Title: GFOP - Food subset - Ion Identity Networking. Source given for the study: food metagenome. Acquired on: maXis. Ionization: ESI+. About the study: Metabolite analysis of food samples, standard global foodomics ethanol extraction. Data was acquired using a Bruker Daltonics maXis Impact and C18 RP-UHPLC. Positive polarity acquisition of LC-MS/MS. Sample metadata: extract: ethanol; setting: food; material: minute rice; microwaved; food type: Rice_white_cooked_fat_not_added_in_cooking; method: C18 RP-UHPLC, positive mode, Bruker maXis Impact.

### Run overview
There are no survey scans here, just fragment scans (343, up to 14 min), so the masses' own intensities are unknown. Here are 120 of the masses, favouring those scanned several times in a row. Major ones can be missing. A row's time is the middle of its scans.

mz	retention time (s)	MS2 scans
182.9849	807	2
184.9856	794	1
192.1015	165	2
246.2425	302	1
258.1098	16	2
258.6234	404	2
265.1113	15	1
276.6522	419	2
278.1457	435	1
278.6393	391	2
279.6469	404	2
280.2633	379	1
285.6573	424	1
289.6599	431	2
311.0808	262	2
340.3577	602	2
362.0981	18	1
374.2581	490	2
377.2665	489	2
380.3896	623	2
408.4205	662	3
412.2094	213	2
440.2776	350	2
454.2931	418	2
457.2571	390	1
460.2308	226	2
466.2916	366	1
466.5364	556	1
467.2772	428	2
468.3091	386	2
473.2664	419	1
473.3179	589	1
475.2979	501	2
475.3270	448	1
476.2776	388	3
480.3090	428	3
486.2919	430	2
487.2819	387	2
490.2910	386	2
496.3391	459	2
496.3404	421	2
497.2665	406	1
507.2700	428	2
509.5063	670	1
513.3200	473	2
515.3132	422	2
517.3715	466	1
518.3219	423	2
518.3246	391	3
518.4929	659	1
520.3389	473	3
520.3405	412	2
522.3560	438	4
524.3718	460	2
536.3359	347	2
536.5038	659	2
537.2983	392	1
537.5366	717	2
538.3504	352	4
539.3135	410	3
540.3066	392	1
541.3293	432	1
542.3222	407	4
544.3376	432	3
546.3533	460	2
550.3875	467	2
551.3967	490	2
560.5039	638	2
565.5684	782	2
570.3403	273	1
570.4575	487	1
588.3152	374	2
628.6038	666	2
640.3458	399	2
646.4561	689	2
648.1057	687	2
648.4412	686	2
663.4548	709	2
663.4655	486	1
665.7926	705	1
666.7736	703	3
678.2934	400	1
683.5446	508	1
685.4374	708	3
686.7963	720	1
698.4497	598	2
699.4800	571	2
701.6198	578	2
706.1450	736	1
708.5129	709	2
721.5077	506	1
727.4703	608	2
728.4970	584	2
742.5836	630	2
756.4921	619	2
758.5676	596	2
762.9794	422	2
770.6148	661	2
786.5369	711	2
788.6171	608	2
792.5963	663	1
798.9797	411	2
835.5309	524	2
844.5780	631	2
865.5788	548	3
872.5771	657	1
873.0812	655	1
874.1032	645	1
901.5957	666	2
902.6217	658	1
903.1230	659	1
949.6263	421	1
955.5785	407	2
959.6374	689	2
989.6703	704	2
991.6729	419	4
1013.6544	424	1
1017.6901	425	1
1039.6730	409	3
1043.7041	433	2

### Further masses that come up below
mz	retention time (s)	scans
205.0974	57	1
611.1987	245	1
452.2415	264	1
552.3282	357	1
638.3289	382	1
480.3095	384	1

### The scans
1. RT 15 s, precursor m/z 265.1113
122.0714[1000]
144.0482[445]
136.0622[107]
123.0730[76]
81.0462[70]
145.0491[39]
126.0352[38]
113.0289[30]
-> Putatively Thiamine (C12H17N4OS, [M]+): Cc1ncc(C[n+]2csc(CCO)c2C)c(=N)[nH]1 Stereochemistry is not determined. Compound class: Organoheterocyclic compounds > Diazines.
Annotated peaks:
- m/z 122.0714 C6H8N3+ (piece *Cc1cnc(C)[nH]c1=N)
- m/z 144.0482 C6H10NOS+ loss of C6H7N3

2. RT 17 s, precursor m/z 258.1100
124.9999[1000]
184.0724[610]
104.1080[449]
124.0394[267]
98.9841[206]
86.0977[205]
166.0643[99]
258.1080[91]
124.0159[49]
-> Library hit: Glycero-3-phosphocholine; C8H20NO6P; [M+H]+; C[N+](C)(C)CCOP(=O)([O-])OCC(O)CO. A positional isomer or stereoisomer could give the same spectrum. Class: Lipids and lipid-like molecules / Glycerophospholipids.
Annotated peaks:
- m/z 98.9841 H4O4P+ loss of C8H17NO2
- m/z 104.1080 C5H14NO+ choline
- m/z 124.9999 C2H6O4P+ loss of C6H15NO2
- m/z 258.1080 precursor

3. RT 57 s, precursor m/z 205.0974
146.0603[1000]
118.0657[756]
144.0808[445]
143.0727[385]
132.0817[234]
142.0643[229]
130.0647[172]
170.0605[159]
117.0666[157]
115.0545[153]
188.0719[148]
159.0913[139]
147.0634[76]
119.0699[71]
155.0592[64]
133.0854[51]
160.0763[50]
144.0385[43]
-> Putatively Tryptophan (C11H12N2O2, [M+H]+): NC(Cc1c[nH]c2ccccc12)C(=O)O Regioisomers cannot be ruled out by MS2. Compound class: Organoheterocyclic compounds > Indoles and derivatives.
Annotated peaks:
- m/z 115.0545 C9H7+ loss of C2H6N2O2
- m/z 117.0666 C4H9N2O2+ loss of C7H4
- m/z 118.0657 C8H8N+ (piece *c1c[nH]c2ccccc12)
- m/z 130.0647 C9H8N+ indolylmethyl (quinolinium)
- m/z 132.0817 C9H10N+ (piece *Cc1c[nH]c2ccccc12)
- m/z 143.0727 C10H9N+•
- m/z 144.0808 C10H10N+ loss of CH3NO2
- m/z 146.0603 C9H8NO+ loss of C2H5NO
- m/z 159.0913 C10H11N2+ tryptophan immonium
- m/z 160.0763 C10H10NO+ loss of CH3NO
- m/z 170.0605 C11H8NO+ loss of H2O + NH3
- m/z 188.0719 C11H10NO2+ loss of NH3

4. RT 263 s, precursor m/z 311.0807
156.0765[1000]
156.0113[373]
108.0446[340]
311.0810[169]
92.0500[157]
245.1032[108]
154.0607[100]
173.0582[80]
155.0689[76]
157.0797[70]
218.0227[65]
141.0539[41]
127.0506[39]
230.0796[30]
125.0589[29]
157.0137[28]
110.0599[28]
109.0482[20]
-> [M+H]+ of C12H14N4O4S, probably Sulfadimethoxine, COc1cc(NS(=O)(=O)c2ccc(N)cc2)nc(OC)n1. Class: Benzene and substituted derivatives.
Structure candidates for C12H14N4O4S [M+H]+, most likely first:
- Sulfadimethoxine, COc1cc(NS(=O)(=O)c2ccc(N)cc2)nc(OC)n1 0.79
- sulphamoprine, COc1cc(OC)nc(NS(=O)(=O)c2ccc(N)cc2)n1 0.09
- Sulfadoxine, COc1ncnc(NS(=O)(=O)c2ccc(N)cc2)c1OC 0.05
- something else 0.07
Annotated peaks:
- m/z 92.0500 C6H6N+ (piece *c1ccc(N)cc1)
- m/z 108.0446 C6H6NO+
- m/z 154.0607 C6H8N3O2+ (piece *Nc1cc(OC)nc(OC)n1)
- m/z 156.0113 C6H6NO2S+ (piece *S(=O)(=O)c1ccc(N)cc1)
- m/z 156.0765 C6H10N3O2+ (piece *Nc1cc(OC)nc(OC)n1)
- m/z 218.0227 C6H8N3O4S+ (piece *S(=O)(=O)Nc1cc(OC)nc(OC)n1)
- m/z 245.1032 C12H13N4O2+ loss of H2O2S
- m/z 311.0810 precursor

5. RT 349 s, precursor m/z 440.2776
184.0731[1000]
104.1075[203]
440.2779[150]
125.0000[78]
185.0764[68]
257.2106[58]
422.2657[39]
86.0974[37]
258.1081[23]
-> [M+H]+ of LPC 12:0, C20H42NO7P (rule-based lipid annotation). The spectrum gives chain length, not branching or attachment site.
Annotated peaks:
- m/z 104.1075 C5H14NO+
- m/z 125.0000 C2H6O4P+
- m/z 257.2106 C15H29O3+ loss of C5H14NO4P
- m/z 440.2779 precursor

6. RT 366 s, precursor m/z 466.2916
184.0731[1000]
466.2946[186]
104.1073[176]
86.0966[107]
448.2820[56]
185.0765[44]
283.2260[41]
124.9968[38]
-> lysophosphatidylcholine; LPC 14:1; C22H44NO7P; [M+H]+.
Annotated peaks:
- m/z 86.0966 C5H12N+
- m/z 104.1073 C5H14NO+
- m/z 448.2820 C22H43NO6P+ loss of H2O
- m/z 466.2946 precursor

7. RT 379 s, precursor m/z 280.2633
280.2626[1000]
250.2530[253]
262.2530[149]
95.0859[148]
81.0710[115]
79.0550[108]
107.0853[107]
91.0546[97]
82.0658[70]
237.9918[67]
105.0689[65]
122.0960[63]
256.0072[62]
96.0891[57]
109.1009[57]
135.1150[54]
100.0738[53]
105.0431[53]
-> A weak lead: SPB 18:2;O2, C18H35NO2, [M+H-H2O]+.
Annotated peaks:
- m/z 79.0550 C6H7+
- m/z 81.0710 C6H9+ loss of C12H25NO
- m/z 82.0658 C5H8N+ loss of C13H26O
- m/z 91.0546 C7H7+
- m/z 95.0859 C7H11+ loss of C11H23NO
- m/z 107.0853 C8H11+ loss of C10H23NO
- m/z 109.1009 C8H13+ loss of C10H21NO
- m/z 122.0960 C8H12N+ loss of C10H22O
- m/z 250.2530 C17H32N+ loss of CH2O
- m/z 262.2530 C18H32N+ loss of H2O
- m/z 280.2626 precursor

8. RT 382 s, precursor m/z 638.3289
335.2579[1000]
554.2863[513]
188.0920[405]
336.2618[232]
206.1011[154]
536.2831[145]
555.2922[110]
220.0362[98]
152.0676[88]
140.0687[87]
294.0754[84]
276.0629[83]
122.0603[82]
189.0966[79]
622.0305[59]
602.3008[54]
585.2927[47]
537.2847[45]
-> Tentatively Hexosyl LPE 18:3, CCC=CCC=CCC=CCCCCCCCC(=O)OC(CO)COP(=O)(O)OCCNC1OC(CO)C(O)C(O)C1O or a related isomer (C29H52NO12P, [M+H]+). Class: Glycerophospholipids.
Structure candidates for C29H52NO12P [M+H]+, most likely first:
- Hexosyl LPE 18:3, CCC=CCC=CCC=CCCCCCCCC(=O)OC(CO)COP(=O)(O)OCCNC1OC(CO)C(O)C(O)C1O 0.19
- CCC=CCC=CCC=CCCCCCCCC(=O)OCC(O)COP(=O)(O)OCCNCC1(O)OCC(O)C(O)C1O (in silico) 0.07
- CCC=CCC=CCC=CCCCCCCCC(=O)OC(CO)COP(=O)(O)OCCNCC1(O)OCC(O)C(O)C1O (in silico) 0.04
- something else 0.70
Annotated peaks:
- m/z 122.0603 C7H8NO+
- m/z 188.0920 C8H14NO4+
- m/z 276.0629 C10H15NO6P+
- m/z 335.2579 C21H35O3+
- m/z 536.2831 C21H47NO12P+ loss of C8H6

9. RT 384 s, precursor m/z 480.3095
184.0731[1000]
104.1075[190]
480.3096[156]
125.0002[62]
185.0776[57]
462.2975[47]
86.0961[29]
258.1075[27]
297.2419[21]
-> Fragments are those of a lysophosphatidylcholine. Mass fits LPC 15:1, C23H46NO7P, as [M+H]+. Double-bond position and branching are not determined.
Annotated peaks:
- m/z 104.1075 C5H14NO+
- m/z 125.0002 C2H6O4P+
- m/z 462.2975 C23H45NO6P+ loss of H2O
- m/z 480.3096 precursor

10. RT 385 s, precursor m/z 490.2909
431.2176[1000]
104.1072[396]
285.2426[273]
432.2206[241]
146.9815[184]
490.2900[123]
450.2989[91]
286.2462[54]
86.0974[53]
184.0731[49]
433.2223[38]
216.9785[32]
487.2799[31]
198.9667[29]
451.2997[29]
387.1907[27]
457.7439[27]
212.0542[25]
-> Tentative: LPC 14:0 (C22H46NO7P, [M+Na]+). The spectrum gives chain length, not branching or attachment site.
Annotated peaks:
- m/z 86.0974 C5H12N+
- m/z 104.1072 C5H14NO+
- m/z 146.9815 C2H5NaO4P+
- m/z 285.2426 C17H33O3+
- m/z 387.1907 C17H33NaO6P+ loss of C5H13NO
- m/z 431.2176 C19H37NaO7P+ loss of C3H9N
- m/z 490.2900 precursor

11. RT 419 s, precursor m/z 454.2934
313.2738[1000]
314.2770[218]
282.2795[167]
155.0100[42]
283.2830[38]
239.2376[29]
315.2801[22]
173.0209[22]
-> lysophosphatidylethanolamine; LPE 16:0; C21H44NO7P; [M+H]+.
Annotated peaks:
- m/z 155.0100 C3H8O5P+
- m/z 282.2795 C18H36NO+ loss of C3H9O6P
- m/z 313.2738 C19H37O3+ loss of C2H8NO4P

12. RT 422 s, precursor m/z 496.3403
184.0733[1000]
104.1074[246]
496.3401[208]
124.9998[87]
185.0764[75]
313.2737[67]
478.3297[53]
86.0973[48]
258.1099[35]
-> Lipid: LPC 16:0 (C24H50NO7P, [M+H]+). Branching and the place of the chain on the backbone are not determined.
Annotated peaks:
- m/z 86.0973 C5H12N+
- m/z 104.1074 C5H14NO+
- m/z 124.9998 C2H6O4P+
- m/z 313.2737 C19H37O3+ loss of C5H14NO4P
- m/z 478.3297 C24H49NO6P+ loss of H2O
- m/z 496.3401 precursor

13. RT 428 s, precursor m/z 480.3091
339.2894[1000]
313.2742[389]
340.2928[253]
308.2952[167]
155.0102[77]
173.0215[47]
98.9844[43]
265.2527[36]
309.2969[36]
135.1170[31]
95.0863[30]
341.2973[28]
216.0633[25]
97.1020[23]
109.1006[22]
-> Lipid: LPE 18:1 (C23H46NO7P, [M+H]+). Double-bond position and branching are not determined.
Annotated peaks:
- m/z 98.9844 H4O4P+
- m/z 155.0102 C3H8O5P+
- m/z 173.0215 C3H10O6P+
- m/z 308.2952 C20H38NO+ loss of C3H9O6P
- m/z 313.2742 C19H37O3+ loss of C4H10NO4P
- m/z 339.2894 C21H39O3+ loss of C2H8NO4P

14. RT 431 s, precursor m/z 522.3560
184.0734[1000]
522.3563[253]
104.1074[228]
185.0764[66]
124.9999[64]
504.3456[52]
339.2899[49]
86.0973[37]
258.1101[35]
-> LPC 18:1, C26H52NO7P, [M+H]+; lysophosphatidylcholine by its class-specific fragments.
Annotated peaks:
- m/z 104.1074 C5H14NO+
- m/z 124.9999 C2H6O4P+
- m/z 339.2899 C21H39O3+ loss of C5H14NO4P
- m/z 504.3456 C26H51NO6P+ loss of H2O
- m/z 522.3563 precursor

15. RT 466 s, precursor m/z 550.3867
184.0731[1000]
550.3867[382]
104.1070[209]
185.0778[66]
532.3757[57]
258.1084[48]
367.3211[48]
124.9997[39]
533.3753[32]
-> [M+H]+ of LPC 20:1, C28H56NO7P (rule-based lipid annotation). The chain is known only by its carbons and double bonds.
Annotated peaks:
- m/z 104.1070 C5H14NO+
- m/z 367.3211 C23H43O3+ loss of C5H14NO4P
- m/z 532.3757 C28H55NO6P+ loss of H2O
- m/z 550.3867 precursor

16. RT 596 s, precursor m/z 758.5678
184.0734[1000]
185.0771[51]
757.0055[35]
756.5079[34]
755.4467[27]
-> PC 34:2, C42H80NO8P, [M+H]+; phosphatidylcholine by its class-specific fragments.

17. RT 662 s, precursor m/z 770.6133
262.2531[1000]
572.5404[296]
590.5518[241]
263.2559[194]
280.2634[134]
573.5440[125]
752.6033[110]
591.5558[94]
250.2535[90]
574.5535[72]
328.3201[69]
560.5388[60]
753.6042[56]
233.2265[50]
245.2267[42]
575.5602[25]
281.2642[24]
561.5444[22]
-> [M+H]+ of HexCer 38:2;O3, C44H83NO9.
Annotated peaks:
- m/z 233.2265 C17H29+
- m/z 245.2267 C18H29+
- m/z 250.2535 C17H32N+
- m/z 262.2531 C18H32N+
- m/z 280.2634 C18H34NO+
- m/z 572.5404 C38H70NO2+ loss of C6H14O7
- m/z 590.5518 C38H72NO3+ loss of C6H12O6
- m/z 752.6033 C44H82NO8+ loss of H2O

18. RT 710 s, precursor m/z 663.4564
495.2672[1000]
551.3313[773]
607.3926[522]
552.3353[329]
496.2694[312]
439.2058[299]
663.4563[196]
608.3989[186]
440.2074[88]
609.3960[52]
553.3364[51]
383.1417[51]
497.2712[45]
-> [M+H]+, C42H63O4P, CC(C)(C)c1ccc(OP(=O)(Oc2ccc(C(C)(C)C)cc2C(C)(C)C)Oc2ccc(C(C)(C)C)cc2C(C)(C)C)c(C(C)(C)C)c1, Tris(2,4-di-tert-butylphenyl)phosphate [level 2]. Class: Organic phosphoric acids and derivatives.
Annotated peaks:
- m/z 383.1417 C22H24O4P+
- m/z 439.2058 C26H32O4P+
- m/z 495.2672 C30H40O4P+ loss of C12H24
- m/z 551.3313 C34H48O4P+ loss of C8H16
- m/z 607.3926 C38H56O4P+ loss of C4H8
- m/z 663.4563 precursor

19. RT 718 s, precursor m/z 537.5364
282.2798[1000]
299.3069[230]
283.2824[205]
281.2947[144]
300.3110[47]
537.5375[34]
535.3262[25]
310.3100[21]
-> Tentatively N-[2-(hexadecanoylamino)ethyl]hexadecanamide, CCCCCCCCCCCCCCCC(=O)NCCNC(=O)CCCCCCCCCCCCCCC or a related isomer (C34H68N2O2, [M+H]+). Class: Fatty Acyls.
Annotated peaks:
- m/z 281.2947 C18H37N2+
- m/z 282.2798 C18H36NO+
- m/z 299.3069 C18H39N2O+
- m/z 537.5375 precursor

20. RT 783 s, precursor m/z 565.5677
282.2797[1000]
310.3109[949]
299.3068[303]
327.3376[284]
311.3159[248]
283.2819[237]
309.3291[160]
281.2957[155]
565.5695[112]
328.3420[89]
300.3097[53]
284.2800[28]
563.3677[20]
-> [M+H]+ of C36H72N2O2; probably N-[2-(hexadecanoylamino)ethyl]octadecanamide, CCCCCCCCCCCCCCCCCC(=O)NCCNC(=O)CCCCCCCCCCCCCCC or a near isomer. Class: Fatty Acyls.
Annotated peaks:
- m/z 281.2957 C18H37N2+
- m/z 282.2797 C18H36NO+
- m/z 299.3068 C18H39N2O+
- m/z 310.3109 C20H40NO+
- m/z 327.3376 C20H43N2O+
- m/z 565.5695 precursor

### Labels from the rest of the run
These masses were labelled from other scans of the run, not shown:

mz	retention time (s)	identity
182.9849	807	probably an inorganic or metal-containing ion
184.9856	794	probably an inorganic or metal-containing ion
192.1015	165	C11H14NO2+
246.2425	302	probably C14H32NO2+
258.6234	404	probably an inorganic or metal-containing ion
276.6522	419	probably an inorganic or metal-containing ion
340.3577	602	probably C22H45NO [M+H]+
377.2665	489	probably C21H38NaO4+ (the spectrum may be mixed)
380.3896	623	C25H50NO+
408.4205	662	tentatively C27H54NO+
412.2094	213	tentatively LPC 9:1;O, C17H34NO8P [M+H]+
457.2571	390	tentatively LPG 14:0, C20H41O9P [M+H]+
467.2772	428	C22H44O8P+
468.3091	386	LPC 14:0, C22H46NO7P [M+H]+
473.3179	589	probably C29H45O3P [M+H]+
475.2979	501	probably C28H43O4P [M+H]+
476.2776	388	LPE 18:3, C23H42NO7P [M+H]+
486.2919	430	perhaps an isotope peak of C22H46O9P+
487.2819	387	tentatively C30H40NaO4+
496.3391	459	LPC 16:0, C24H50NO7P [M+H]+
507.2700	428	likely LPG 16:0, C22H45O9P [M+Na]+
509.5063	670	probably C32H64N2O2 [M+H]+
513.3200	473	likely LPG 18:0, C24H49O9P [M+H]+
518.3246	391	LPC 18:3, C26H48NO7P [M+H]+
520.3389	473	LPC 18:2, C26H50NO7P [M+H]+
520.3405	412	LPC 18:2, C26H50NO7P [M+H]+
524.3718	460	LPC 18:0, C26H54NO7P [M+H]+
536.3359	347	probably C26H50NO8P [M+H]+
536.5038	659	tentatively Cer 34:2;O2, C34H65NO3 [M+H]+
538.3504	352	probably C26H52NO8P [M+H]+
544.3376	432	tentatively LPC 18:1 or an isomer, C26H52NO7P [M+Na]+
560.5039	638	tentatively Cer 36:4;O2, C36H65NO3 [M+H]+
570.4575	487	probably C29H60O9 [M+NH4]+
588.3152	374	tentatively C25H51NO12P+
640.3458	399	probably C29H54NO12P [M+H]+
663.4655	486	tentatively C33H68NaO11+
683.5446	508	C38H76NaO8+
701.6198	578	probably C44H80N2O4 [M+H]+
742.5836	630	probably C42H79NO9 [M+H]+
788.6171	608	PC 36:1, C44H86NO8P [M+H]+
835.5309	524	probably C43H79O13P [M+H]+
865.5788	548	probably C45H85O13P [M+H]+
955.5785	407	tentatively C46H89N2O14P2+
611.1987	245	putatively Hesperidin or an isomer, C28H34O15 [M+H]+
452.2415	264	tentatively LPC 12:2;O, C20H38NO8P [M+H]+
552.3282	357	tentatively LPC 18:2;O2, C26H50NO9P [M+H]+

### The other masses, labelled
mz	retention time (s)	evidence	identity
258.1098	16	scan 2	putatively Glycero-3-phosphocholine, C8H20NO6P [M+H]+
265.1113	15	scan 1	putatively Thiamine, C12H17N4OS [M]+
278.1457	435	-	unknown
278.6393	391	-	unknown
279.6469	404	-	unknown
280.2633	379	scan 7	tentatively SPB 18:2;O2, C18H35NO2 [M+H-H2O]+
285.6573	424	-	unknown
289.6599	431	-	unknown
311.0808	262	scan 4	likely Sulfadimethoxine, C12H14N4O4S [M+H]+, often an added standard
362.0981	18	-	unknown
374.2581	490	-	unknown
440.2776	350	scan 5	LPC 12:0, C20H42NO7P [M+H]+
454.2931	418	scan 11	LPE 16:0, C21H44NO7P [M+H]+
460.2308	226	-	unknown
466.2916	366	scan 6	LPC 14:1, C22H44NO7P [M+H]+
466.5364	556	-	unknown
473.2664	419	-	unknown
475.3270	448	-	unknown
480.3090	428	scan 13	LPE 18:1, C23H46NO7P [M+H]+
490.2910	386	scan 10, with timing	probably [M+Na]+ of the molecule that gives 468.3091 (LPC 14:0)
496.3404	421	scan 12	LPC 16:0, C24H50NO7P [M+H]+
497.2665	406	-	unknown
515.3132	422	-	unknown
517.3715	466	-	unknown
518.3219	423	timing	probably [M+Na]+ of the molecule that gives 496.3404 (LPC 16:0)
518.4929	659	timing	probably [M+H-H2O]+ of the molecule that gives 536.5038 (tentatively Cer 34:2;O2)
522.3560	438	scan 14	LPC 18:1, C26H52NO7P [M+H]+
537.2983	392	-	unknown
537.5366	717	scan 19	tentatively N-[2-(hexadecanoylamino)ethyl]hexadecanamide or an isomer, C34H68N2O2 [M+H]+, usually a lab contaminant
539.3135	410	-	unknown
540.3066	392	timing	probably [M+Na]+ of the molecule that gives 518.3246 (LPC 18:3)
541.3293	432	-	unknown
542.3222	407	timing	probably [M+Na]+ of the molecule that gives 520.3405 (LPC 18:2)
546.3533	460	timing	probably [M+Na]+ of the molecule that gives 524.3718 (LPC 18:0)
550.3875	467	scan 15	LPC 20:1, C28H56NO7P [M+H]+
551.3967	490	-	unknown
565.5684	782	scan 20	likely N-[2-(hexadecanoylamino)ethyl]octadecanamide or an isomer, C36H72N2O2 [M+H]+, usually a lab contaminant
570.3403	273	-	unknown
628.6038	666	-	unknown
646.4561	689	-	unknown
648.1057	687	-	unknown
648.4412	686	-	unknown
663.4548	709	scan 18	putatively Tris(2,4-di-tert-butylphenyl)phosphate, C42H63O4P [M+H]+, usually a lab contaminant
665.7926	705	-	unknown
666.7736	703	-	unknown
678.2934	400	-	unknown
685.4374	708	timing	probably [M+Na]+ of the molecule that gives 663.4548 (putatively Tris(2,4-di-tert-butylphenyl)phosphate), usually a lab contaminant
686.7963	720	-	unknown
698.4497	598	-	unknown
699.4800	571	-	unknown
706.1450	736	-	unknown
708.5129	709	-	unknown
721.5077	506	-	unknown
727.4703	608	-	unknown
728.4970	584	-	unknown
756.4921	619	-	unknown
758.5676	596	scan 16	PC 34:2, C42H80NO8P [M+H]+
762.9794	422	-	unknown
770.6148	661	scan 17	HexCer 38:2;O3, C44H83NO9 [M+H]+
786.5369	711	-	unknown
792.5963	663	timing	probably [M+Na]+ of the molecule that gives 770.6148 (HexCer 38:2;O3)
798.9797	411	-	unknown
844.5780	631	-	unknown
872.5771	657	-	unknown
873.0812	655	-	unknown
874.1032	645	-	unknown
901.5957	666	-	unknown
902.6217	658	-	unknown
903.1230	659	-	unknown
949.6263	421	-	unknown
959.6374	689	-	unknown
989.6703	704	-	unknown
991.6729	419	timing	probably [2M+H]+ of the molecule that gives 496.3404 (LPC 16:0)
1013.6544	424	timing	probably [2M+Na]+ of the molecule that gives 496.3404 (LPC 16:0)
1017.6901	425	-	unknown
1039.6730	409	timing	probably [2M+H]+ of the molecule that gives 520.3405 (LPC 18:2)
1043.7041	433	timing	probably [2M+H]+ of the molecule that gives 544.3376 (tentatively LPC 18:1 or an isomer)
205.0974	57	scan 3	putatively Tryptophan, C11H12N2O2 [M+H]+
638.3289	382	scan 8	tentatively Hexosyl LPE 18:3 or an isomer, C29H52NO12P [M+H]+
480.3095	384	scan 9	LPC 15:1, C23H46NO7P [M+H]+

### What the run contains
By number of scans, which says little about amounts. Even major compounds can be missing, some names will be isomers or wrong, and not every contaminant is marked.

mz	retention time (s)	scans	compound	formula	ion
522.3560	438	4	LPC 18:1	C26H52NO7P	[M+H]+
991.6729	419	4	LPC 16:0	C24H50NO7P	probably [2M+H]+
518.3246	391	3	LPC 18:3	C26H48NO7P	[M+H]+
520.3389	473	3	LPC 18:2	C26H50NO7P	[M+H]+
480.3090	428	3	LPE 18:1	C23H46NO7P	[M+H]+
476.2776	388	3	LPE 18:3	C23H42NO7P	[M+H]+
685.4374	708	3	putatively Tris(2,4-di-tert-butylphenyl)phosphate, usually a lab contaminant	C42H63O4P	probably [M+Na]+
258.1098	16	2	putatively Glycero-3-phosphocholine	C8H20NO6P	[M+H]+
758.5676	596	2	PC 34:2	C42H80NO8P	[M+H]+
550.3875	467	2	LPC 20:1	C28H56NO7P	[M+H]+
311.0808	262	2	likely Sulfadimethoxine, often an added standard	C12H14N4O4S	[M+H]+
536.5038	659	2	tentatively Cer 34:2;O2	C34H65NO3	[M+H]+
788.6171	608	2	PC 36:1	C44H86NO8P	[M+H]+
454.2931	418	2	LPE 16:0	C21H44NO7P	[M+H]+
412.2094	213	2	tentatively LPC 9:1;O	C17H34NO8P	[M+H]+
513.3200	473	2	likely LPG 18:0	C24H49O9P	[M+H]+
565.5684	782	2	likely N-[2-(hexadecanoylamino)ethyl]octadecanamide or an isomer, usually a lab contaminant	C36H72N2O2	[M+H]+
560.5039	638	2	tentatively Cer 36:4;O2	C36H65NO3	[M+H]+
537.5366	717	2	tentatively N-[2-(hexadecanoylamino)ethyl]hexadecanamide or an isomer, usually a lab contaminant	C34H68N2O2	[M+H]+
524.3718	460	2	LPC 18:0	C26H54NO7P	[M+H]+
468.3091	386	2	LPC 14:0	C22H46NO7P	[M+H]+
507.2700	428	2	likely LPG 16:0	C22H45O9P	[M+Na]+
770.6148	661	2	HexCer 38:2;O3	C44H83NO9	[M+H]+
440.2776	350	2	LPC 12:0	C20H42NO7P	[M+H]+
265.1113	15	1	putatively Thiamine	C12H17N4OS	[M]+
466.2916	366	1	LPC 14:1	C22H44NO7P	[M+H]+
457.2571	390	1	tentatively LPG 14:0	C20H41O9P	[M+H]+
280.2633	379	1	tentatively SPB 18:2;O2	C18H35NO2	[M+H-H2O]+
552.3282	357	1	tentatively LPC 18:2;O2	C26H50NO9P	[M+H]+
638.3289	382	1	tentatively Hexosyl LPE 18:3 or an isomer	C29H52NO12P	[M+H]+
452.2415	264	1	tentatively LPC 12:2;O	C20H38NO8P	[M+H]+
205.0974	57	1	putatively Tryptophan	C11H12N2O2	[M+H]+
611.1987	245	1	putatively Hesperidin or an isomer	C28H34O15	[M+H]+
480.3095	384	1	LPC 15:1	C23H46NO7P	[M+H]+